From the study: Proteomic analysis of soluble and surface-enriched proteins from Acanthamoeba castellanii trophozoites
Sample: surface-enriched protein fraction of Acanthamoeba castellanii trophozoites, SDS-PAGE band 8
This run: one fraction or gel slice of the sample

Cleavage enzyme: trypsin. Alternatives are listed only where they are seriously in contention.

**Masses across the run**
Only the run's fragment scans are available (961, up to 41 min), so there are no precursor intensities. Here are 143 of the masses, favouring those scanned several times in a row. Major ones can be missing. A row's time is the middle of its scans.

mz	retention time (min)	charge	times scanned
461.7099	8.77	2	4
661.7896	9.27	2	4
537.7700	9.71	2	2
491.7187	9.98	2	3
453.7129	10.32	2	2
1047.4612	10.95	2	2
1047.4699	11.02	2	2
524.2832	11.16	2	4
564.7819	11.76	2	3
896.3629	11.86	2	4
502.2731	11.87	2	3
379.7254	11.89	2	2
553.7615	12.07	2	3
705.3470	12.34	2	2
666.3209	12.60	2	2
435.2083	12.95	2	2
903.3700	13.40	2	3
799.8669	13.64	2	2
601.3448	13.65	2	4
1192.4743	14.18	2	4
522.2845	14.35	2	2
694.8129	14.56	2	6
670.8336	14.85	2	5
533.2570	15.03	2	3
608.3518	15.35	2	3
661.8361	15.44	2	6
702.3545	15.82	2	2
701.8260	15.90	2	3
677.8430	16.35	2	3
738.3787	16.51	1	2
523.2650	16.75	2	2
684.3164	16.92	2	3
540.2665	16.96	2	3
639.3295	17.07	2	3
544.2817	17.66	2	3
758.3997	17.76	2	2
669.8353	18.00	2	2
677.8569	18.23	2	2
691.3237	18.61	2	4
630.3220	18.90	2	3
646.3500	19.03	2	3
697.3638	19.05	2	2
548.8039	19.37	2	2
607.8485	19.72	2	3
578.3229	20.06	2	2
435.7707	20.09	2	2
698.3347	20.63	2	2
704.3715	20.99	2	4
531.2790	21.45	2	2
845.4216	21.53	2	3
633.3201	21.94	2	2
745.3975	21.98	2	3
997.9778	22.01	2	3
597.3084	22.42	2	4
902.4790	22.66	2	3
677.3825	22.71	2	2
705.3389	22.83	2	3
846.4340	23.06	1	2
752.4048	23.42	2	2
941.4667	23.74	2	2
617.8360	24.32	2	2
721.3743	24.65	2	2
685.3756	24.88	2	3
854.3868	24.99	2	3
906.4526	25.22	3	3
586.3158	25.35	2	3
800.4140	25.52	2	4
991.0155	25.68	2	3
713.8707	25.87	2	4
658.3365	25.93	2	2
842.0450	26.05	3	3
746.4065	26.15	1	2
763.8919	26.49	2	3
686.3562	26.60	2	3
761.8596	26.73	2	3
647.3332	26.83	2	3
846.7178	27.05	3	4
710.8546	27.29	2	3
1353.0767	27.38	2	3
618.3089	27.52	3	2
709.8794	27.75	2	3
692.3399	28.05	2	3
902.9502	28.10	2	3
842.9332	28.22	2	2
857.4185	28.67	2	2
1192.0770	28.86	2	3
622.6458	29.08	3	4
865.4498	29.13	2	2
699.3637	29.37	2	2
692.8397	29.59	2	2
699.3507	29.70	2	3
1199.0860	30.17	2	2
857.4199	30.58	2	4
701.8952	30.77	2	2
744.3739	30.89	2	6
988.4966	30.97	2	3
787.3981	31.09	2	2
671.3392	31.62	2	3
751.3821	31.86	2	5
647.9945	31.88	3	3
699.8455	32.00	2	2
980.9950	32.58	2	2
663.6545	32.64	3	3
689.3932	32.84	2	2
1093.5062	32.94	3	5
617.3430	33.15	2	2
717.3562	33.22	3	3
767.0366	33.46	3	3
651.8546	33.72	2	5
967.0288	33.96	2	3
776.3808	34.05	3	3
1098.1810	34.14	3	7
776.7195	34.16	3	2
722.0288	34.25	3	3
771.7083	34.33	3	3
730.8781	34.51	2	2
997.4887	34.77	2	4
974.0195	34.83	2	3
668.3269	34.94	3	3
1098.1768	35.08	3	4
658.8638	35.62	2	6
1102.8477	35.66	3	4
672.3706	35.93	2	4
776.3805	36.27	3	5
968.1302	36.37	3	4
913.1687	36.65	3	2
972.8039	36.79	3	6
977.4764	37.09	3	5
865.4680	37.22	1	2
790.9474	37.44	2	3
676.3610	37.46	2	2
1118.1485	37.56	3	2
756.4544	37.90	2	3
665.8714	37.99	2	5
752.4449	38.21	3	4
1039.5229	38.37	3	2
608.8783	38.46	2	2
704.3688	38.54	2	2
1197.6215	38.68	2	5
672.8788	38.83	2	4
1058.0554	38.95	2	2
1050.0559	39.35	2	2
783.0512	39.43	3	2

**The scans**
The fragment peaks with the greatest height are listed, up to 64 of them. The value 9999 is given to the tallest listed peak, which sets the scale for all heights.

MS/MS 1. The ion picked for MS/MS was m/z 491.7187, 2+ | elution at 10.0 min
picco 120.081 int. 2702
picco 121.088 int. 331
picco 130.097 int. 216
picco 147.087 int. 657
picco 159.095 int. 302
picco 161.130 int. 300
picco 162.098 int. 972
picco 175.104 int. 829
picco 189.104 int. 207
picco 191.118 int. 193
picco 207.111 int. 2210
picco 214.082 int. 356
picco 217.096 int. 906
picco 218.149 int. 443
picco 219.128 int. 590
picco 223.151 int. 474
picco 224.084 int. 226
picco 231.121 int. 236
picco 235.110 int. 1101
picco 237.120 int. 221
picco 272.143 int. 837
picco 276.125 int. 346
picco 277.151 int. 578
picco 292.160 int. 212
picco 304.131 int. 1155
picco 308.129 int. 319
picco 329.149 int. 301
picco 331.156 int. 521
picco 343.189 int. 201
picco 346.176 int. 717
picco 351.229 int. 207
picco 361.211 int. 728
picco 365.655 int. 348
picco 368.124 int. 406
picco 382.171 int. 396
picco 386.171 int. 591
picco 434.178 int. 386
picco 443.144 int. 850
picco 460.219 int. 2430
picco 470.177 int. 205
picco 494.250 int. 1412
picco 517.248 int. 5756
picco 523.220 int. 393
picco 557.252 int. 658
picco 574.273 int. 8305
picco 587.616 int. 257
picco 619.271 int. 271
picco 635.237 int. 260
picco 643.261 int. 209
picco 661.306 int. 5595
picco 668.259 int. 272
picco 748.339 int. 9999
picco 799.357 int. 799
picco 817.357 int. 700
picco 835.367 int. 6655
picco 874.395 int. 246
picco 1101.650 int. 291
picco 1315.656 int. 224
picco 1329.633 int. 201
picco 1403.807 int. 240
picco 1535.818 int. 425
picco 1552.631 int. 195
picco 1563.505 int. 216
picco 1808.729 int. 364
Top candidate: FSSSGGGGGGGR
Confidence in the match: confident, 99%
Matched peaks:
picco 120.081 int. 2702 "imm. F"
picco 121.088 int. 331 "unassigned"
picco 130.097 int. 216 "unassigned"
picco 147.087 int. 657 "unassigned"
picco 159.095 int. 302 "unassigned"
picco 161.130 int. 300 "unassigned"
picco 162.098 int. 972 "unassigned"
picco 175.104 int. 829 "unassigned"
picco 189.104 int. 207 "unassigned"
picco 191.118 int. 193 "unassigned"
picco 207.111 int. 2210 "a2+"
picco 214.082 int. 356 "unassigned"
picco 217.096 int. 906 "b2-H2O+"
picco 218.149 int. 443 "unassigned"
picco 219.128 int. 590 "unassigned"
picco 223.151 int. 474 "unassigned"
picco 224.084 int. 226 "unassigned"
picco 231.121 int. 236 "unassigned"
picco 235.110 int. 1101 "b2+"
picco 237.120 int. 221 "unassigned"
picco 272.143 int. 837 "unassigned"
picco 276.125 int. 346 "unassigned"
picco 277.151 int. 578 "unassigned"
picco 292.160 int. 212 "unassigned"
picco 304.131 int. 1155 "b3-H2O+"
picco 308.129 int. 319 "unassigned"
picco 329.149 int. 301 "unassigned"
picco 331.156 int. 521 "y9++"
picco 343.189 int. 201 "unassigned"
picco 346.176 int. 717 "unassigned"
picco 351.229 int. 207 "unassigned"
picco 361.211 int. 728 "unassigned"
picco 365.655 int. 348 "unassigned"
picco 368.124 int. 406 "unassigned"
picco 382.171 int. 396 "unassigned"
picco 386.171 int. 591 "unassigned"
picco 434.178 int. 386 "unassigned"
picco 443.144 int. 850 "unassigned"
picco 460.219 int. 2430 "unassigned"
picco 470.177 int. 205 "unassigned"
picco 494.250 int. 1412 "unassigned"
picco 517.248 int. 5756 "y7+"
picco 523.220 int. 393 "b6+"
picco 557.252 int. 658 "y8-NH3+"
picco 574.273 int. 8305 "y8+"
picco 587.616 int. 257 "unassigned"
picco 619.271 int. 271 "unassigned"
picco 635.237 int. 260 "unassigned"
picco 643.261 int. 209 "unassigned"
picco 661.306 int. 5595 "y9+"
picco 668.259 int. 272 "unassigned"
picco 748.339 int. 9999 "y10+"
picco 799.357 int. 799 "unassigned"
picco 817.357 int. 700 "y11-H2O+"
picco 835.367 int. 6655 "y11+"
picco 874.395 int. 246 "unassigned"
picco 1101.650 int. 291 "unassigned"
picco 1315.656 int. 224 "unassigned"
picco 1329.633 int. 201 "unassigned"
picco 1403.807 int. 240 "unassigned"
picco 1535.818 int. 425 "unassigned"
picco 1552.631 int. 195 "unassigned"
picco 1563.505 int. 216 "unassigned"
picco 1808.729 int. 364 "unassigned"

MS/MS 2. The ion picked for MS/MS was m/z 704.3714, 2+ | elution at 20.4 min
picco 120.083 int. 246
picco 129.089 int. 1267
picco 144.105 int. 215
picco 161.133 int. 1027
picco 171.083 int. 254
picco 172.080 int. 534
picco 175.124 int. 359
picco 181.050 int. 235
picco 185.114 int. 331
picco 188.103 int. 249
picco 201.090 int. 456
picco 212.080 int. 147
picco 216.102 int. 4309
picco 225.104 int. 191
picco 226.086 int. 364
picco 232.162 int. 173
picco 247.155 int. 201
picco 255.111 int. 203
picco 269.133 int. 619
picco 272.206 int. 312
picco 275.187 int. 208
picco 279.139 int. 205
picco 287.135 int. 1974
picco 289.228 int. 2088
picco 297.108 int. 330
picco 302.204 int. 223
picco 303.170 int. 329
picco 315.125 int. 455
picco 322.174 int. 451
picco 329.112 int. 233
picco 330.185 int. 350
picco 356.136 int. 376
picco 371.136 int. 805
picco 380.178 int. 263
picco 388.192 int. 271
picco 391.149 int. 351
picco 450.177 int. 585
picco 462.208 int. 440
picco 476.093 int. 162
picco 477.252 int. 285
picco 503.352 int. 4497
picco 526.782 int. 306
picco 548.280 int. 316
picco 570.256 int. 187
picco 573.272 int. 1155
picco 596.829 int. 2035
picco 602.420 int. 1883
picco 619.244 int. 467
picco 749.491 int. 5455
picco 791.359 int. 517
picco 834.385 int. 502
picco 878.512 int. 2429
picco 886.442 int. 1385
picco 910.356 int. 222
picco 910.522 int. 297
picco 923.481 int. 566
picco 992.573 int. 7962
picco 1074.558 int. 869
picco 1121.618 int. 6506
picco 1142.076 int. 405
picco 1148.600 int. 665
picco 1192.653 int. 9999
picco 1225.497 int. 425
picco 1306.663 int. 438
Top candidate: TNAENEFVTIK[+14.0157]K
Confidence in the match: likely, 75%
Runners-up: TNAENEFVTIKK[+14.0157] [unlikely, 15%]
Matched peaks (best match):
picco 120.083 int. 246 "imm. F"
picco 129.089 int. 1267 "unassigned"
picco 144.105 int. 215 "unassigned"
picco 161.133 int. 1027 "unassigned"
picco 171.083 int. 254 "unassigned"
picco 172.080 int. 534 "unassigned"
picco 175.124 int. 359 "unassigned"
picco 181.050 int. 235 "unassigned"
picco 185.114 int. 331 "unassigned"
picco 188.103 int. 249 "a2+"
picco 201.090 int. 456 "unassigned"
picco 212.080 int. 147 "unassigned"
picco 216.102 int. 4309 "unassigned"
picco 225.104 int. 191 "unassigned"
picco 226.086 int. 364 "unassigned"
picco 232.162 int. 173 "unassigned"
picco 247.155 int. 201 "unassigned"
picco 255.111 int. 203 "unassigned"
picco 269.133 int. 619 "unassigned"
picco 272.206 int. 312 "unassigned"
picco 275.187 int. 208 "unassigned"
picco 279.139 int. 205 "unassigned"
picco 287.135 int. 1974 "b3+"
picco 289.228 int. 2088 "unassigned"
picco 297.108 int. 330 "unassigned"
picco 302.204 int. 223 "unassigned"
picco 303.170 int. 329 "unassigned"
picco 315.125 int. 455 "unassigned"
picco 322.174 int. 451 "unassigned"
picco 329.112 int. 233 "unassigned"
picco 330.185 int. 350 "unassigned"
picco 356.136 int. 376 "unassigned"
picco 371.136 int. 805 "unassigned"
picco 380.178 int. 263 "unassigned"
picco 388.192 int. 271 "unassigned"
picco 391.149 int. 351 "unassigned"
picco 450.177 int. 585 "unassigned"
picco 462.208 int. 440 "unassigned"
picco 476.093 int. 162 "unassigned"
picco 477.252 int. 285 "unassigned"
picco 503.352 int. 4497 "y4+"
picco 526.782 int. 306 "unassigned"
picco 548.280 int. 316 "unassigned"
picco 570.256 int. 187 "unassigned"
picco 573.272 int. 1155 "unassigned"
picco 596.829 int. 2035 "y10++"
picco 602.420 int. 1883 "y5+"
picco 619.244 int. 467 "unassigned"
picco 749.491 int. 5455 "y6+"
picco 791.359 int. 517 "unassigned"
picco 834.385 int. 502 "unassigned"
picco 878.512 int. 2429 "unassigned"
picco 886.442 int. 1385 "unassigned"
picco 910.356 int. 222 "unassigned"
picco 910.522 int. 297 "unassigned"
picco 923.481 int. 566 "unassigned"
picco 992.573 int. 7962 "y8+"
picco 1074.558 int. 869 "unassigned"
picco 1121.618 int. 6506 "y9+"
picco 1142.076 int. 405 "unassigned"
picco 1148.600 int. 665 "unassigned"
picco 1192.653 int. 9999 "y10+"
picco 1225.497 int. 425 "unassigned"
picco 1306.663 int. 438 "unassigned"

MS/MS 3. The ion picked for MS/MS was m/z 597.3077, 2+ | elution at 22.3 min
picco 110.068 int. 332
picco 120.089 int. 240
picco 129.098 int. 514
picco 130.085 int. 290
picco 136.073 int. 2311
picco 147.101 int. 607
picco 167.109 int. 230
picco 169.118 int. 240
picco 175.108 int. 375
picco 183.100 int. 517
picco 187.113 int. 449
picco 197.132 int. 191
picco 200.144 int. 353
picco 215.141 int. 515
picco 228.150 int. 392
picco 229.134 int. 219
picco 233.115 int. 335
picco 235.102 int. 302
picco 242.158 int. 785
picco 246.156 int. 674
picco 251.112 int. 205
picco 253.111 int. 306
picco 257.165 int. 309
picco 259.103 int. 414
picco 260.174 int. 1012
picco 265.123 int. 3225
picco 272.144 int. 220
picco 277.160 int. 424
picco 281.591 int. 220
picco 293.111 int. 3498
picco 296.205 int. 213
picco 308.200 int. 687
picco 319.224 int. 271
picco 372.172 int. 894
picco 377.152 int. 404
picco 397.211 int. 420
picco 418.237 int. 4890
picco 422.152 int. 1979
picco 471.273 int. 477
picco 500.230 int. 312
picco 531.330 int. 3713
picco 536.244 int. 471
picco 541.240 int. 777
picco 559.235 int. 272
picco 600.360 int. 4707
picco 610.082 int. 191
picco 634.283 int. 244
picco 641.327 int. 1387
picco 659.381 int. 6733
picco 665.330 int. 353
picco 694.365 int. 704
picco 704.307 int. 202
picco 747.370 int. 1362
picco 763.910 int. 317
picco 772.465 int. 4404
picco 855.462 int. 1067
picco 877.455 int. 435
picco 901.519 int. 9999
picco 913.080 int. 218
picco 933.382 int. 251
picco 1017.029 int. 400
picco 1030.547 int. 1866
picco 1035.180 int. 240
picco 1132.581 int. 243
Top candidate: YEELQVTVGR
Confidence in the match: probable, 95%
Matched peaks:
picco 110.068 int. 332 "unassigned"
picco 120.089 int. 240 "unassigned"
picco 129.098 int. 514 "unassigned"
picco 130.085 int. 290 "unassigned"
picco 136.073 int. 2311 "imm. Y"
picco 147.101 int. 607 "unassigned"
picco 167.109 int. 230 "unassigned"
picco 169.118 int. 240 "unassigned"
picco 175.108 int. 375 "unassigned"
picco 183.100 int. 517 "unassigned"
picco 187.113 int. 449 "unassigned"
picco 197.132 int. 191 "unassigned"
picco 200.144 int. 353 "unassigned"
picco 215.141 int. 515 "unassigned"
picco 228.150 int. 392 "unassigned"
picco 229.134 int. 219 "unassigned"
picco 233.115 int. 335 "unassigned"
picco 235.102 int. 302 "unassigned"
picco 242.158 int. 785 "unassigned"
picco 246.156 int. 674 "unassigned"
picco 251.112 int. 205 "unassigned"
picco 253.111 int. 306 "unassigned"
picco 257.165 int. 309 "y5-H2O++"
picco 259.103 int. 414 "unassigned"
picco 260.174 int. 1012 "unassigned"
picco 265.123 int. 3225 "a2+"
picco 272.144 int. 220 "unassigned"
picco 277.160 int. 424 "unassigned"
picco 281.591 int. 220 "unassigned"
picco 293.111 int. 3498 "b2+"
picco 296.205 int. 213 "unassigned"
picco 308.200 int. 687 "unassigned"
picco 319.224 int. 271 "unassigned"
picco 372.172 int. 894 "unassigned"
picco 377.152 int. 404 "unassigned"
picco 397.211 int. 420 "unassigned"
picco 418.237 int. 4890 "unassigned"
picco 422.152 int. 1979 "b3+"
picco 471.273 int. 477 "unassigned"
picco 500.230 int. 312 "int. EELQ"
picco 531.330 int. 3713 "y5+"
picco 536.244 int. 471 "unassigned"
picco 541.240 int. 777 "unassigned"
picco 559.235 int. 272 "unassigned"
picco 600.360 int. 4707 "unassigned"
picco 610.082 int. 191 "unassigned"
picco 634.283 int. 244 "unassigned"
picco 641.327 int. 1387 "unassigned"
picco 659.381 int. 6733 "y6+"
picco 665.330 int. 353 "unassigned"
picco 694.365 int. 704 "unassigned"
picco 704.307 int. 202 "unassigned"
picco 747.370 int. 1362 "unassigned"
picco 763.910 int. 317 "unassigned"
picco 772.465 int. 4404 "y7+"
picco 855.462 int. 1067 "unassigned"
picco 877.455 int. 435 "unassigned"
picco 901.519 int. 9999 "y8+"
picco 913.080 int. 218 "unassigned"
picco 933.382 int. 251 "unassigned"
picco 1017.029 int. 400 "unassigned"
picco 1030.547 int. 1866 "y9+"
picco 1035.180 int. 240 "unassigned"
picco 1132.581 int. 243 "unassigned"

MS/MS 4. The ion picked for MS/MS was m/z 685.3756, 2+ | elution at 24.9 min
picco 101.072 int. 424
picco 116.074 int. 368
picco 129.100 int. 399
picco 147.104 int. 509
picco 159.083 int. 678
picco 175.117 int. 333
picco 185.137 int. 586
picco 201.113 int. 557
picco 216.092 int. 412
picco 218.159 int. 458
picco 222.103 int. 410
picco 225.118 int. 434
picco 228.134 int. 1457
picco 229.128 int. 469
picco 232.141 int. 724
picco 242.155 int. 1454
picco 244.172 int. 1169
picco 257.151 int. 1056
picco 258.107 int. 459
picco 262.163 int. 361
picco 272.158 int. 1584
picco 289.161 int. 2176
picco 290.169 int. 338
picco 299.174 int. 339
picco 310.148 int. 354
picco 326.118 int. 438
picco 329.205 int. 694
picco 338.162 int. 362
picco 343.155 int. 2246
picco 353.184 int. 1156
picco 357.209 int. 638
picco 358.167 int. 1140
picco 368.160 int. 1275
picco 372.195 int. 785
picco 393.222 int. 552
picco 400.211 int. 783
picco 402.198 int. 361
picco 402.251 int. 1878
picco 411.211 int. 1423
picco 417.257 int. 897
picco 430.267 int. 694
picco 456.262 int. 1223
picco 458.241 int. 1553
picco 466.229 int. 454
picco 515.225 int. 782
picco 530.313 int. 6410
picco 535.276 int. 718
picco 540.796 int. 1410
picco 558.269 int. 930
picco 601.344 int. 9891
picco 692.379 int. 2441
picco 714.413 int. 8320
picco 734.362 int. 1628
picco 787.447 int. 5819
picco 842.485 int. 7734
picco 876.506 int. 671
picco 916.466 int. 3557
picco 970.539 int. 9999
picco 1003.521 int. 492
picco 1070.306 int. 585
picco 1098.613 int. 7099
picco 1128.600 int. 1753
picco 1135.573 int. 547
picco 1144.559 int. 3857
Top candidate: SALQQQIAGAIGGR
Confidence in the match: confident, 99%
Matched peaks:
picco 101.072 int. 424 "imm. Q"
picco 116.074 int. 368 "unassigned"
picco 129.100 int. 399 "unassigned"
picco 147.104 int. 509 "unassigned"
picco 159.083 int. 678 "unassigned"
picco 175.117 int. 333 "y1+"
picco 185.137 int. 586 "unassigned"
picco 201.113 int. 557 "unassigned"
picco 216.092 int. 412 "unassigned"
picco 218.159 int. 458 "unassigned"
picco 222.103 int. 410 "unassigned"
picco 225.118 int. 434 "unassigned"
picco 228.134 int. 1457 "int. IGG"
picco 229.128 int. 469 "unassigned"
picco 232.141 int. 724 "y2+"
picco 242.155 int. 1454 "unassigned"
picco 244.172 int. 1169 "unassigned"
picco 257.151 int. 1056 "unassigned"
picco 258.107 int. 459 "unassigned"
picco 262.163 int. 361 "unassigned"
picco 272.158 int. 1584 "b3+"
picco 289.161 int. 2176 "y3+"
picco 290.169 int. 338 "unassigned"
picco 299.174 int. 339 "int. GAIG"
picco 310.148 int. 354 "unassigned"
picco 326.118 int. 438 "unassigned"
picco 329.205 int. 694 "unassigned"
picco 338.162 int. 362 "unassigned"
picco 343.155 int. 2246 "unassigned"
picco 353.184 int. 1156 "unassigned"
picco 357.209 int. 638 "unassigned"
picco 358.167 int. 1140 "unassigned"
picco 368.160 int. 1275 "unassigned"
picco 372.195 int. 785 "unassigned"
picco 393.222 int. 552 "unassigned"
picco 400.211 int. 783 "unassigned"
picco 402.198 int. 361 "unassigned"
picco 402.251 int. 1878 "y4+"
picco 411.211 int. 1423 "unassigned"
picco 417.257 int. 897 "unassigned"
picco 430.267 int. 694 "unassigned"
picco 456.262 int. 1223 "y5-NH3+"
picco 458.241 int. 1553 "unassigned"
picco 466.229 int. 454 "unassigned"
picco 515.225 int. 782 "unassigned"
picco 530.313 int. 6410 "y6+"
picco 535.276 int. 718 "unassigned"
picco 540.796 int. 1410 "unassigned"
picco 558.269 int. 930 "unassigned"
picco 601.344 int. 9891 "y7+"
picco 692.379 int. 2441 "unassigned"
picco 714.413 int. 8320 "y8+"
picco 734.362 int. 1628 "unassigned"
picco 787.447 int. 5819 "unassigned"
picco 842.485 int. 7734 "y9+"
picco 876.506 int. 671 "unassigned"
picco 916.466 int. 3557 "unassigned"
picco 970.539 int. 9999 "y10+"
picco 1003.521 int. 492 "unassigned"
picco 1070.306 int. 585 "unassigned"
picco 1098.613 int. 7099 "y11+"
picco 1128.600 int. 1753 "unassigned"
picco 1135.573 int. 547 "unassigned"
picco 1144.559 int. 3857 "unassigned"

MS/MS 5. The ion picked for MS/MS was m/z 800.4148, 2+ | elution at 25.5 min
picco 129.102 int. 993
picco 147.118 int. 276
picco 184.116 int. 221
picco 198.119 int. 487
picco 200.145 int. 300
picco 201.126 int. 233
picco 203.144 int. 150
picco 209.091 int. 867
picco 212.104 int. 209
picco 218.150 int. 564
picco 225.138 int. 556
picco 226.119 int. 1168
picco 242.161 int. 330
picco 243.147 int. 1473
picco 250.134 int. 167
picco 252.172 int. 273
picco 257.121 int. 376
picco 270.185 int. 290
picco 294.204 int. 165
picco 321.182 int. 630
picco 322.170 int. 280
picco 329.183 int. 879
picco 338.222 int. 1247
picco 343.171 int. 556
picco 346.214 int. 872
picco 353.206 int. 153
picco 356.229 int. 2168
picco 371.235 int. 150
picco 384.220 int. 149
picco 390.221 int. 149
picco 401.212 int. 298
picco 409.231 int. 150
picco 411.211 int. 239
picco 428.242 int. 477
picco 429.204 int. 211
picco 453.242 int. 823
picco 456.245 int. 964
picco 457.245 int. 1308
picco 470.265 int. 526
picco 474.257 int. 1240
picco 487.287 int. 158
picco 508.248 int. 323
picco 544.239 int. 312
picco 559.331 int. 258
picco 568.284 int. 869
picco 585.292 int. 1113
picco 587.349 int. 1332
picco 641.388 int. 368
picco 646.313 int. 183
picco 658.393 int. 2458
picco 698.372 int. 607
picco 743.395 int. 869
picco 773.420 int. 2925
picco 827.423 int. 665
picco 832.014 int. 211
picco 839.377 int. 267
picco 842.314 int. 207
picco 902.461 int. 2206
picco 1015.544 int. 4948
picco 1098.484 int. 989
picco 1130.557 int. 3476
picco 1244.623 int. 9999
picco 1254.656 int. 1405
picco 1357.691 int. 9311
Top candidate: NKLNDLEDALQQAK
Confidence in the match: confident, 99%
Matched peaks:
picco 129.102 int. 993 "y1-H2O+"
picco 147.118 int. 276 "unassigned"
picco 184.116 int. 221 "unassigned"
picco 198.119 int. 487 "unassigned"
picco 200.145 int. 300 "unassigned"
picco 201.126 int. 233 "y2-NH3+"
picco 203.144 int. 150 "unassigned"
picco 209.091 int. 867 "unassigned"
picco 212.104 int. 209 "unassigned"
picco 218.150 int. 564 "y2+"
picco 225.138 int. 556 "b2-H2O+"
picco 226.119 int. 1168 "b2-NH3+"
picco 242.161 int. 330 "unassigned"
picco 243.147 int. 1473 "b2+"
picco 250.134 int. 167 "unassigned"
picco 252.172 int. 273 "unassigned"
picco 257.121 int. 376 "unassigned"
picco 270.185 int. 290 "unassigned"
picco 294.204 int. 165 "unassigned"
picco 321.182 int. 630 "unassigned"
picco 322.170 int. 280 "unassigned"
picco 329.183 int. 879 "y3-NH3+"
picco 338.222 int. 1247 "b3-H2O+"
picco 343.171 int. 556 "unassigned"
picco 346.214 int. 872 "y3+"
picco 353.206 int. 153 "unassigned"
picco 356.229 int. 2168 "b3+"
picco 371.235 int. 150 "unassigned"
picco 384.220 int. 149 "unassigned"
picco 390.221 int. 149 "unassigned"
picco 401.212 int. 298 "unassigned"
picco 409.231 int. 150 "unassigned"
picco 411.211 int. 239 "unassigned"
picco 428.242 int. 477 "unassigned"
picco 429.204 int. 211 "unassigned"
picco 453.242 int. 823 "b4-NH3+"
picco 456.245 int. 964 "int. LNDL"
picco 457.245 int. 1308 "y4-NH3+"
picco 470.265 int. 526 "b4+"
picco 474.257 int. 1240 "unassigned"
picco 487.287 int. 158 "unassigned"
picco 508.248 int. 323 "unassigned"
picco 544.239 int. 312 "unassigned"
picco 559.331 int. 258 "unassigned"
picco 568.284 int. 869 "unassigned"
picco 585.292 int. 1113 "b5+"
picco 587.349 int. 1332 "y5+"
picco 641.388 int. 368 "unassigned"
picco 646.313 int. 183 "unassigned"
picco 658.393 int. 2458 "y6+"
picco 698.372 int. 607 "b6+"
picco 743.395 int. 869 "y13++"
picco 773.420 int. 2925 "y7+"
picco 827.423 int. 665 "b7+"
picco 832.014 int. 211 "unassigned"
picco 839.377 int. 267 "unassigned"
picco 842.314 int. 207 "unassigned"
picco 902.461 int. 2206 "y8+"
picco 1015.544 int. 4948 "y9+"
picco 1098.484 int. 989 "unassigned"
picco 1130.557 int. 3476 "y10+"
picco 1244.623 int. 9999 "y11+"
picco 1254.656 int. 1405 "b11+"
picco 1357.691 int. 9311 "y12+"

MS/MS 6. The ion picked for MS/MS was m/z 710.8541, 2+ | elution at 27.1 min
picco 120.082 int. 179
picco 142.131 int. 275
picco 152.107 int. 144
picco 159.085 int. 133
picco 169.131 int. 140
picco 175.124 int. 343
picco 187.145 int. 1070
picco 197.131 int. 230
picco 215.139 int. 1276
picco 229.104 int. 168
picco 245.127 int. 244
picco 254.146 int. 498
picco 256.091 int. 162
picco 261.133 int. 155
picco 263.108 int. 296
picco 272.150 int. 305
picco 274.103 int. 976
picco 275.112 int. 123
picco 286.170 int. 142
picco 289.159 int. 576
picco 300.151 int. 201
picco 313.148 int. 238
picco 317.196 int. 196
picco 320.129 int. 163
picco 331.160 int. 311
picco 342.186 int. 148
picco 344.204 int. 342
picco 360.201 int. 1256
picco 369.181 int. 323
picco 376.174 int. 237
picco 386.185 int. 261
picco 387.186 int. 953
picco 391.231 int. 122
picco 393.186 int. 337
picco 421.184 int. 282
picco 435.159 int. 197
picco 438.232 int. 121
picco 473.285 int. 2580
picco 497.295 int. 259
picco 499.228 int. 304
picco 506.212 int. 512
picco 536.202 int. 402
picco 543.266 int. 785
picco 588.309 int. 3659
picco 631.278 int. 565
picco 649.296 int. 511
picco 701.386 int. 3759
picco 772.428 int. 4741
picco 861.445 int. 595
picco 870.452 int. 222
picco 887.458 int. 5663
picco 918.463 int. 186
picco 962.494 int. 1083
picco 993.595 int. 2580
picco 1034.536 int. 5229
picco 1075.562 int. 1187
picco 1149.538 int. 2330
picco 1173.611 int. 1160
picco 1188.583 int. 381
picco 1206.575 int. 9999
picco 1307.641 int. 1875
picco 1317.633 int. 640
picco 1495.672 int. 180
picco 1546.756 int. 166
Top candidate: LTGDFDALDIANR
Confidence in the match: confident, 99%
Matched peaks:
picco 120.082 int. 179 "imm. F"
picco 142.131 int. 275 "unassigned"
picco 152.107 int. 144 "unassigned"
picco 159.085 int. 133 "unassigned"
picco 169.131 int. 140 "unassigned"
picco 175.124 int. 343 "unassigned"
picco 187.145 int. 1070 "a2+"
picco 197.131 int. 230 "b2-H2O+"
picco 215.139 int. 1276 "b2+"
picco 229.104 int. 168 "unassigned"
picco 245.127 int. 244 "unassigned"
picco 254.146 int. 498 "b3-H2O+"
picco 256.091 int. 162 "int. TGD-H2O"
picco 261.133 int. 155 "unassigned"
picco 263.108 int. 296 "unassigned"
picco 272.150 int. 305 "unassigned"
picco 274.103 int. 976 "int. TGD"
picco 275.112 int. 123 "unassigned"
picco 286.170 int. 142 "unassigned"
picco 289.159 int. 576 "y2+"
picco 300.151 int. 201 "unassigned"
picco 313.148 int. 238 "unassigned"
picco 317.196 int. 196 "unassigned"
picco 320.129 int. 163 "unassigned"
picco 331.160 int. 311 "unassigned"
picco 342.186 int. 148 "y3-H2O+"
picco 344.204 int. 342 "unassigned"
picco 360.201 int. 1256 "y3+"
picco 369.181 int. 323 "b4-H2O+"
picco 376.174 int. 237 "unassigned"
picco 386.185 int. 261 "unassigned"
picco 387.186 int. 953 "b4+"
picco 391.231 int. 122 "unassigned"
picco 393.186 int. 337 "unassigned"
picco 421.184 int. 282 "unassigned"
picco 435.159 int. 197 "unassigned"
picco 438.232 int. 121 "unassigned"
picco 473.285 int. 2580 "y4+"
picco 497.295 int. 259 "unassigned"
picco 499.228 int. 304 "unassigned"
picco 506.212 int. 512 "unassigned"
picco 536.202 int. 402 "unassigned"
picco 543.266 int. 785 "unassigned"
picco 588.309 int. 3659 "y5+"
picco 631.278 int. 565 "b6-H2O+"
picco 649.296 int. 511 "unassigned"
picco 701.386 int. 3759 "y6+"
picco 772.428 int. 4741 "y7+"
picco 861.445 int. 595 "unassigned"
picco 870.452 int. 222 "unassigned"
picco 887.458 int. 5663 "y8+"
picco 918.463 int. 186 "unassigned"
picco 962.494 int. 1083 "unassigned"
picco 993.595 int. 2580 "unassigned"
picco 1034.536 int. 5229 "y9+"
picco 1075.562 int. 1187 "unassigned"
picco 1149.538 int. 2330 "y10+"
picco 1173.611 int. 1160 "unassigned"
picco 1188.583 int. 381 "y11-H2O+"
picco 1206.575 int. 9999 "y11+"
picco 1307.641 int. 1875 "y12+"
picco 1317.633 int. 640 "unassigned"
picco 1495.672 int. 180 "unassigned"
picco 1546.756 int. 166 "unassigned"

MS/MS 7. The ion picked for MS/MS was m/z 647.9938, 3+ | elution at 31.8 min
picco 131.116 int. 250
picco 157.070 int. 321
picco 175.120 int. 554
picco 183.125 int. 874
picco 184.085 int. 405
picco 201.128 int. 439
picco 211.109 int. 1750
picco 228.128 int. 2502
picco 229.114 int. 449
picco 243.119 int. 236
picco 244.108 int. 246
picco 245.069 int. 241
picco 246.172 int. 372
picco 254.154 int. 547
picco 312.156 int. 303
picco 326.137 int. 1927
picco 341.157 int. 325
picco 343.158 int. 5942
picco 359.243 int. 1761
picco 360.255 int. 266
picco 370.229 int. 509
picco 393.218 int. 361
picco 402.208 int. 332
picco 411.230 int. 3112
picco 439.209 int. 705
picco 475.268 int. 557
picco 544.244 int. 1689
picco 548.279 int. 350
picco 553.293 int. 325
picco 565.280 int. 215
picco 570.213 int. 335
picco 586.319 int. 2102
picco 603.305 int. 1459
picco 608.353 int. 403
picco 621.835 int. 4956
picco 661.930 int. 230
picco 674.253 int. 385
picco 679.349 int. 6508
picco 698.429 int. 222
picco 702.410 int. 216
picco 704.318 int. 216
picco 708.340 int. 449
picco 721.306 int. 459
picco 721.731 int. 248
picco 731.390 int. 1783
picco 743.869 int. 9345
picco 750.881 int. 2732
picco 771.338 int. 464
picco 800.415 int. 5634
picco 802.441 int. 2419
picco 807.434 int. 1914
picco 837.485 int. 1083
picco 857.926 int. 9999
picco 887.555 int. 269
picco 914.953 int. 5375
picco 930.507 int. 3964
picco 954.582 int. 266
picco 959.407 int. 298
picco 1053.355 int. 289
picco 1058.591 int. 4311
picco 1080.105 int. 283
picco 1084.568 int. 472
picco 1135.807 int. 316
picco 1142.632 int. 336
Top candidate: LNDLEDALQQAKEDLAR
Confidence in the match: confident, 99%
Matched peaks:
picco 131.116 int. 250 "unassigned"
picco 157.070 int. 321 "unassigned"
picco 175.120 int. 554 "y1+"
picco 183.125 int. 874 "unassigned"
picco 184.085 int. 405 "unassigned"
picco 201.128 int. 439 "unassigned"
picco 211.109 int. 1750 "b2-NH3+"
picco 228.128 int. 2502 "b2+"
picco 229.114 int. 449 "int. DL"
picco 243.119 int. 236 "unassigned"
picco 244.108 int. 246 "unassigned"
picco 245.069 int. 241 "unassigned"
picco 246.172 int. 372 "unassigned"
picco 254.154 int. 547 "unassigned"
picco 312.156 int. 303 "unassigned"
picco 326.137 int. 1927 "b3-NH3+"
picco 341.157 int. 325 "unassigned"
picco 343.158 int. 5942 "b3+"
picco 359.243 int. 1761 "y3+"
picco 360.255 int. 266 "unassigned"
picco 370.229 int. 509 "unassigned"
picco 393.218 int. 361 "y7-NH3++"
picco 402.208 int. 332 "unassigned"
picco 411.230 int. 3112 "unassigned"
picco 439.209 int. 705 "b4-NH3+"
picco 475.268 int. 557 "unassigned"
picco 544.244 int. 1689 "unassigned"
picco 548.279 int. 350 "unassigned"
picco 553.293 int. 325 "unassigned"
picco 565.280 int. 215 "unassigned"
picco 570.213 int. 335 "unassigned"
picco 586.319 int. 2102 "y10++"
picco 603.305 int. 1459 "y5+"
picco 608.353 int. 403 "unassigned"
picco 621.835 int. 4956 "y11++"
picco 661.930 int. 230 "unassigned"
picco 674.253 int. 385 "unassigned"
picco 679.349 int. 6508 "y12++"
picco 698.429 int. 222 "unassigned"
picco 702.410 int. 216 "unassigned"
picco 704.318 int. 216 "unassigned"
picco 708.340 int. 449 "unassigned"
picco 721.306 int. 459 "unassigned"
picco 721.731 int. 248 "unassigned"
picco 731.390 int. 1783 "y6+"
picco 743.869 int. 9345 "y13++"
picco 750.881 int. 2732 "unassigned"
picco 771.338 int. 464 "b7+"
picco 800.415 int. 5634 "y14++"
picco 802.441 int. 2419 "y7+"
picco 807.434 int. 1914 "unassigned"
picco 837.485 int. 1083 "unassigned"
picco 857.926 int. 9999 "y15++"
picco 887.555 int. 269 "unassigned"
picco 914.953 int. 5375 "y16++"
picco 930.507 int. 3964 "y8+"
picco 954.582 int. 266 "unassigned"
picco 959.407 int. 298 "unassigned"
picco 1053.355 int. 289 "unassigned"
picco 1058.591 int. 4311 "unassigned"
picco 1080.105 int. 283 "unassigned"
picco 1084.568 int. 472 "unassigned"
picco 1135.807 int. 316 "unassigned"
picco 1142.632 int. 336 "unassigned"

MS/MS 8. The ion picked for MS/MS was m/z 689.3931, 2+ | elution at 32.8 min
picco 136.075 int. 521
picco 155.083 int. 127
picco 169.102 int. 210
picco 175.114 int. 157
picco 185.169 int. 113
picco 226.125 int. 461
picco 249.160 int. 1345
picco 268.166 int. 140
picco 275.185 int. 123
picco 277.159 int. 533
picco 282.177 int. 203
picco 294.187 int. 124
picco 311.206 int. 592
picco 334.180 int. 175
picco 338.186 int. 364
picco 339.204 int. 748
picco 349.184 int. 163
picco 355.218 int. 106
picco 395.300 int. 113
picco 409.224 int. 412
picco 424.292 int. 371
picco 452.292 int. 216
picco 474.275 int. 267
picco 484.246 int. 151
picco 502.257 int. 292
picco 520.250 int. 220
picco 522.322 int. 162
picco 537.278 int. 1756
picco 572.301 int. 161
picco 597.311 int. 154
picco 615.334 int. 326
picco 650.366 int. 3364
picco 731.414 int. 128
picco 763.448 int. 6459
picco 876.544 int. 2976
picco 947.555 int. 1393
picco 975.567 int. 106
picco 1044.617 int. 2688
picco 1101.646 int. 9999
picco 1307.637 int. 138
Top candidate: YLGPAILLQAYR
Confidence in the match: confident, 99%
Matched peaks:
picco 136.075 int. 521 "imm. Y"
picco 155.083 int. 127 "int. GP"
picco 169.102 int. 210 "unassigned"
picco 175.114 int. 157 "unassigned"
picco 185.169 int. 113 "unassigned"
picco 226.125 int. 461 "unassigned"
picco 249.160 int. 1345 "a2+"
picco 268.166 int. 140 "int. LGP"
picco 275.185 int. 123 "unassigned"
picco 277.159 int. 533 "b2+"
picco 282.177 int. 203 "unassigned"
picco 294.187 int. 124 "unassigned"
picco 311.206 int. 592 "unassigned"
picco 334.180 int. 175 "b3+"
picco 338.186 int. 364 "y2+"
picco 339.204 int. 748 "int. LGPA"
picco 349.184 int. 163 "unassigned"
picco 355.218 int. 106 "unassigned"
picco 395.300 int. 113 "unassigned"
picco 409.224 int. 412 "y3+"
picco 424.292 int. 371 "unassigned"
picco 452.292 int. 216 "unassigned"
picco 474.275 int. 267 "a5+"
picco 484.246 int. 151 "unassigned"
picco 502.257 int. 292 "b5+"
picco 520.250 int. 220 "y4-NH3+"
picco 522.322 int. 162 "unassigned"
picco 537.278 int. 1756 "y4+"
picco 572.301 int. 161 "unassigned"
picco 597.311 int. 154 "unassigned"
picco 615.334 int. 326 "unassigned"
picco 650.366 int. 3364 "y5+"
picco 731.414 int. 128 "unassigned"
picco 763.448 int. 6459 "y6+"
picco 876.544 int. 2976 "y7+"
picco 947.555 int. 1393 "y8+"
picco 975.567 int. 106 "unassigned"
picco 1044.617 int. 2688 "y9+"
picco 1101.646 int. 9999 "y10+"
picco 1307.637 int. 138 "unassigned"

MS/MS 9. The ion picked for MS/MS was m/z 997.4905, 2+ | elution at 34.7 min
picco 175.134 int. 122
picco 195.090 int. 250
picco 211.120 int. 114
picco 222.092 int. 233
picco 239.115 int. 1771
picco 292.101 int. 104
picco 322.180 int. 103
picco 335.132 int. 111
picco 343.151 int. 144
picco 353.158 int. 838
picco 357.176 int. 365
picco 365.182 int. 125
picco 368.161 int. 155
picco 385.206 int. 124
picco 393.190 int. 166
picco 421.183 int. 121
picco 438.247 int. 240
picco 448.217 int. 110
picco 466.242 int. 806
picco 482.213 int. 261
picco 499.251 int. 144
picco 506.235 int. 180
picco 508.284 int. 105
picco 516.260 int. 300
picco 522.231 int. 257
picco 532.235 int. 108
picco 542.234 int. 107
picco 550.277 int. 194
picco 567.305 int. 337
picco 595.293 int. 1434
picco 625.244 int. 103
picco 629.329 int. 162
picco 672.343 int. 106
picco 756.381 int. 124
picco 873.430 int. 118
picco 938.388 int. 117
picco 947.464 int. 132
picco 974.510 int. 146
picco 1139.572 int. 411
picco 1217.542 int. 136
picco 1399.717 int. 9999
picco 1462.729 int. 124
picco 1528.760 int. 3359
Top candidate: THNLEPYFESFINNLR
Confidence in the match: probable, 90%
Matched peaks:
picco 175.134 int. 122 "unassigned"
picco 195.090 int. 250 "unassigned"
picco 211.120 int. 114 "a2+"
picco 222.092 int. 233 "unassigned"
picco 239.115 int. 1771 "b2+"
picco 292.101 int. 104 "unassigned"
picco 322.180 int. 103 "unassigned"
picco 335.132 int. 111 "unassigned"
picco 343.151 int. 144 "unassigned"
picco 353.158 int. 838 "b3+"
picco 357.176 int. 365 "int. NLE"
picco 365.182 int. 125 "unassigned"
picco 368.161 int. 155 "unassigned"
picco 385.206 int. 124 "unassigned"
picco 393.190 int. 166 "unassigned"
picco 421.183 int. 121 "unassigned"
picco 438.247 int. 240 "a4+"
picco 448.217 int. 110 "unassigned"
picco 466.242 int. 806 "b4+"
picco 482.213 int. 261 "unassigned"
picco 499.251 int. 144 "unassigned"
picco 506.235 int. 180 "unassigned"
picco 508.284 int. 105 "unassigned"
picco 516.260 int. 300 "unassigned"
picco 522.231 int. 257 "unassigned"
picco 532.235 int. 108 "unassigned"
picco 542.234 int. 107 "unassigned"
picco 550.277 int. 194 "unassigned"
picco 567.305 int. 337 "unassigned"
picco 595.293 int. 1434 "b5+"
picco 625.244 int. 103 "unassigned"
picco 629.329 int. 162 "unassigned"
picco 672.343 int. 106 "unassigned"
picco 756.381 int. 124 "unassigned"
picco 873.430 int. 118 "unassigned"
picco 938.388 int. 117 "unassigned"
picco 947.464 int. 132 "unassigned"
picco 974.510 int. 146 "y8-H2O+"
picco 1139.572 int. 411 "y9+"
picco 1217.542 int. 136 "unassigned"
picco 1399.717 int. 9999 "y11+"
picco 1462.729 int. 124 "unassigned"
picco 1528.760 int. 3359 "y12+"

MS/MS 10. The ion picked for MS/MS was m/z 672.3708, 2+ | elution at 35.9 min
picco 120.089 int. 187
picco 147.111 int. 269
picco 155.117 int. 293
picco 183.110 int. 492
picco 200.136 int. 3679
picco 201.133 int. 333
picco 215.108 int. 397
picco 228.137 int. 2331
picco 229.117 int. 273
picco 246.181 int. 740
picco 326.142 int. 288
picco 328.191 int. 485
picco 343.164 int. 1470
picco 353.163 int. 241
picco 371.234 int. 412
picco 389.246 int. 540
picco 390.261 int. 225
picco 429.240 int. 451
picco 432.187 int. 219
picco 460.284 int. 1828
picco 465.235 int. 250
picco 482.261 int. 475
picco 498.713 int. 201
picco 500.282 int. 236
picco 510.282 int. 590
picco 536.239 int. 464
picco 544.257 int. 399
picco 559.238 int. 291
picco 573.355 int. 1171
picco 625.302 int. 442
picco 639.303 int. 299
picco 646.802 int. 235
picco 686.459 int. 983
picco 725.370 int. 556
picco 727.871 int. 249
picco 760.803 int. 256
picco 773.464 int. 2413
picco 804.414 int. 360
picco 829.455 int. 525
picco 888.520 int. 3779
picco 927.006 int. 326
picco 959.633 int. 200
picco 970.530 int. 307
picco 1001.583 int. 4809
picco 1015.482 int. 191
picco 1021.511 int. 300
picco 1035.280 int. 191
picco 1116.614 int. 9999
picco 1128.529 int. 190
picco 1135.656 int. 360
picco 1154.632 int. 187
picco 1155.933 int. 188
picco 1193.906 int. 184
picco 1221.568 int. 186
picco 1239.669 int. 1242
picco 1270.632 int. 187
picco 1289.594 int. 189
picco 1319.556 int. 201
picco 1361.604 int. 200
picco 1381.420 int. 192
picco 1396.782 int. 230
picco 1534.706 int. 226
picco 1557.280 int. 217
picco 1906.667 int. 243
Top candidate: NLDLDSIIAE[+14.0157]VK
Confidence in the match: probable, 90%
Matched peaks:
picco 120.089 int. 187 "unassigned"
picco 147.111 int. 269 "y1+"
picco 155.117 int. 293 "unassigned"
picco 183.110 int. 492 "unassigned"
picco 200.136 int. 3679 "a2+"
picco 201.133 int. 333 "unassigned"
picco 215.108 int. 397 "unassigned"
picco 228.137 int. 2331 "b2+"
picco 229.117 int. 273 "int. LD"
picco 246.181 int. 740 "y2+"
picco 326.142 int. 288 "unassigned"
picco 328.191 int. 485 "unassigned"
picco 343.164 int. 1470 "b3+"
picco 353.163 int. 241 "unassigned"
picco 371.234 int. 412 "y3-H2O+"
picco 389.246 int. 540 "y3+"
picco 390.261 int. 225 "unassigned"
picco 429.240 int. 451 "unassigned"
picco 432.187 int. 219 "unassigned"
picco 460.284 int. 1828 "y4+"
picco 465.235 int. 250 "unassigned"
picco 482.261 int. 475 "unassigned"
picco 498.713 int. 201 "unassigned"
picco 500.282 int. 236 "unassigned"
picco 510.282 int. 590 "unassigned"
picco 536.239 int. 464 "unassigned"
picco 544.257 int. 399 "unassigned"
picco 559.238 int. 291 "unassigned"
picco 573.355 int. 1171 "y5+"
picco 625.302 int. 442 "unassigned"
picco 639.303 int. 299 "unassigned"
picco 646.802 int. 235 "unassigned"
picco 686.459 int. 983 "unassigned"
picco 725.370 int. 556 "unassigned"
picco 727.871 int. 249 "unassigned"
picco 760.803 int. 256 "unassigned"
picco 773.464 int. 2413 "y7+"
picco 804.414 int. 360 "unassigned"
picco 829.455 int. 525 "unassigned"
picco 888.520 int. 3779 "y8+"
picco 927.006 int. 326 "unassigned"
picco 959.633 int. 200 "unassigned"
picco 970.530 int. 307 "unassigned"
picco 1001.583 int. 4809 "y9+"
picco 1015.482 int. 191 "unassigned"
picco 1021.511 int. 300 "unassigned"
picco 1035.280 int. 191 "unassigned"
picco 1116.614 int. 9999 "y10+"
picco 1128.529 int. 190 "unassigned"
picco 1135.656 int. 360 "unassigned"
picco 1154.632 int. 187 "unassigned"
picco 1155.933 int. 188 "unassigned"
picco 1193.906 int. 184 "unassigned"
picco 1221.568 int. 186 "unassigned"
picco 1239.669 int. 1242 "unassigned"
picco 1270.632 int. 187 "unassigned"
picco 1289.594 int. 189 "unassigned"
picco 1319.556 int. 201 "unassigned"
picco 1361.604 int. 200 "unassigned"
picco 1381.420 int. 192 "unassigned"
picco 1396.782 int. 230 "unassigned"
picco 1534.706 int. 226 "unassigned"
picco 1557.280 int. 217 "unassigned"
picco 1906.667 int. 243 "unassigned"

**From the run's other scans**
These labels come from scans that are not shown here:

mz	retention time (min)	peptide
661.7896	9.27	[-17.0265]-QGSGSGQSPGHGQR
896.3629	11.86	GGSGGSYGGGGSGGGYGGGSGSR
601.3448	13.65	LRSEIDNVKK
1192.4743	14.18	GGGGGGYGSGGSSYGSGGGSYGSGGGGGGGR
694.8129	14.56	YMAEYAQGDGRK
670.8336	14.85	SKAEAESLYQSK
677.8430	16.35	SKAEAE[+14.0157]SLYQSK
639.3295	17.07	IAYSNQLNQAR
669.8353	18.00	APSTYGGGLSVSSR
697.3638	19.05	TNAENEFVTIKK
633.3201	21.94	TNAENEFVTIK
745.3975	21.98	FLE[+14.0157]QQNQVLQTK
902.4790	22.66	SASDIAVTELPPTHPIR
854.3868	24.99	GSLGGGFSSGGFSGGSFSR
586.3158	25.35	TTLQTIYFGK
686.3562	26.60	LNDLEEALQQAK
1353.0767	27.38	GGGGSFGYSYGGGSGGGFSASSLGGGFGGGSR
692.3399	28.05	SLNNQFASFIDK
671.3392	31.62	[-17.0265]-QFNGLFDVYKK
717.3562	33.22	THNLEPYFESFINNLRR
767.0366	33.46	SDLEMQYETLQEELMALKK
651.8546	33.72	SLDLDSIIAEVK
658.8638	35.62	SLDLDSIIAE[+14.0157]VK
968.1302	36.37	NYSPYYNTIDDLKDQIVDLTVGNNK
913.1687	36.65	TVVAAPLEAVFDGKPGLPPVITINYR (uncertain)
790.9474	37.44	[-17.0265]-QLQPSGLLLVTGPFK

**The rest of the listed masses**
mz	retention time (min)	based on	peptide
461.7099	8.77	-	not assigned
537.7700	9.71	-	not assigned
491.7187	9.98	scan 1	FSSSGGGGGGGR
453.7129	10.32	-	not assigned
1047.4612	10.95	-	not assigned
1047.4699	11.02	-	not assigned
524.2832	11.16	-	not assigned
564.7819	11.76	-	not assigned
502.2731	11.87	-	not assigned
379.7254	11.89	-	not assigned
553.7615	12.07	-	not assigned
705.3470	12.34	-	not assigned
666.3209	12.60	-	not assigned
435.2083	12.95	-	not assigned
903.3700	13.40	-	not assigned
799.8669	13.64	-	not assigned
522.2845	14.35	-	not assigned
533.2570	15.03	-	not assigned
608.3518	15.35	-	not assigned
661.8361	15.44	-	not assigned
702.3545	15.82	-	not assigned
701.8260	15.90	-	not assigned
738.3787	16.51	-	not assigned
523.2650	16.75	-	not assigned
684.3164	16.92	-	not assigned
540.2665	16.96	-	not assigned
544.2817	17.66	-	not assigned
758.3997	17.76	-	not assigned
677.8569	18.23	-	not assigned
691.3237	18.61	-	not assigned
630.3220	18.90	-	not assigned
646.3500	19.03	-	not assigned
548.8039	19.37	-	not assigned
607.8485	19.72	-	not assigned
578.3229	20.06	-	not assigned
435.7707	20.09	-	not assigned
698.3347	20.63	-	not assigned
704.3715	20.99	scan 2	TNAENEFVTIK[+14.0157]K (site uncertain)
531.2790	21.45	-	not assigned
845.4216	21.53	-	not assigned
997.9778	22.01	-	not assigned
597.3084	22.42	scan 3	YEELQVTVGR
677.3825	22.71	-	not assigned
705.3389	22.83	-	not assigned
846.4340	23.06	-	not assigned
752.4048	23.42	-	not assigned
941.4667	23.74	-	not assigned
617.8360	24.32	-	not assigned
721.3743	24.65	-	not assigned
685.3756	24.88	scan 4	SALQQQIAGAIGGR
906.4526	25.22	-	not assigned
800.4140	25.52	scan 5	NKLNDLEDALQQAK
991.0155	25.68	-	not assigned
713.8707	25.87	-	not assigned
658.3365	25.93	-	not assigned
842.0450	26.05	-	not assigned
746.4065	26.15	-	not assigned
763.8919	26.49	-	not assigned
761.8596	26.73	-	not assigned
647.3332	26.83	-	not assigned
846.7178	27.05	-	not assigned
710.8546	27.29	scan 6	LTGDFDALDIANR
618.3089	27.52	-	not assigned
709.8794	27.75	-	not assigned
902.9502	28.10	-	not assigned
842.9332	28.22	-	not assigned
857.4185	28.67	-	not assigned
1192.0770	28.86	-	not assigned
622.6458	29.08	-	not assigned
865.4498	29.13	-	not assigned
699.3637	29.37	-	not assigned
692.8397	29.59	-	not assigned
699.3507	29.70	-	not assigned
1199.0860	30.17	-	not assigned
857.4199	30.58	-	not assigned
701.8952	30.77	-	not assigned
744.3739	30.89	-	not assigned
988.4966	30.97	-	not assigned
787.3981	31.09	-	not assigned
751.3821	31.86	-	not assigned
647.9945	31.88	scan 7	LNDLEDALQQAKEDLAR
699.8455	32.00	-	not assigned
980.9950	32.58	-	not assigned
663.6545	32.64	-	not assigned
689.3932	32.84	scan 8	YLGPAILLQAYR
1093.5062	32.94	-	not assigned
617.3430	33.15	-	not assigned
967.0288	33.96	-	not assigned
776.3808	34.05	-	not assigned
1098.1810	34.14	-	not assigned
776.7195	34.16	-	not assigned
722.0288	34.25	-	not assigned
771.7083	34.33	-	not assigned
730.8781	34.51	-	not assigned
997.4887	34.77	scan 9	THNLEPYFESFINNLR
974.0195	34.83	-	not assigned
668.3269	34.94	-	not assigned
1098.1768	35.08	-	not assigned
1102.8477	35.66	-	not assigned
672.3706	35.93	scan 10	NLDLDSIIAE[+14.0157]VK
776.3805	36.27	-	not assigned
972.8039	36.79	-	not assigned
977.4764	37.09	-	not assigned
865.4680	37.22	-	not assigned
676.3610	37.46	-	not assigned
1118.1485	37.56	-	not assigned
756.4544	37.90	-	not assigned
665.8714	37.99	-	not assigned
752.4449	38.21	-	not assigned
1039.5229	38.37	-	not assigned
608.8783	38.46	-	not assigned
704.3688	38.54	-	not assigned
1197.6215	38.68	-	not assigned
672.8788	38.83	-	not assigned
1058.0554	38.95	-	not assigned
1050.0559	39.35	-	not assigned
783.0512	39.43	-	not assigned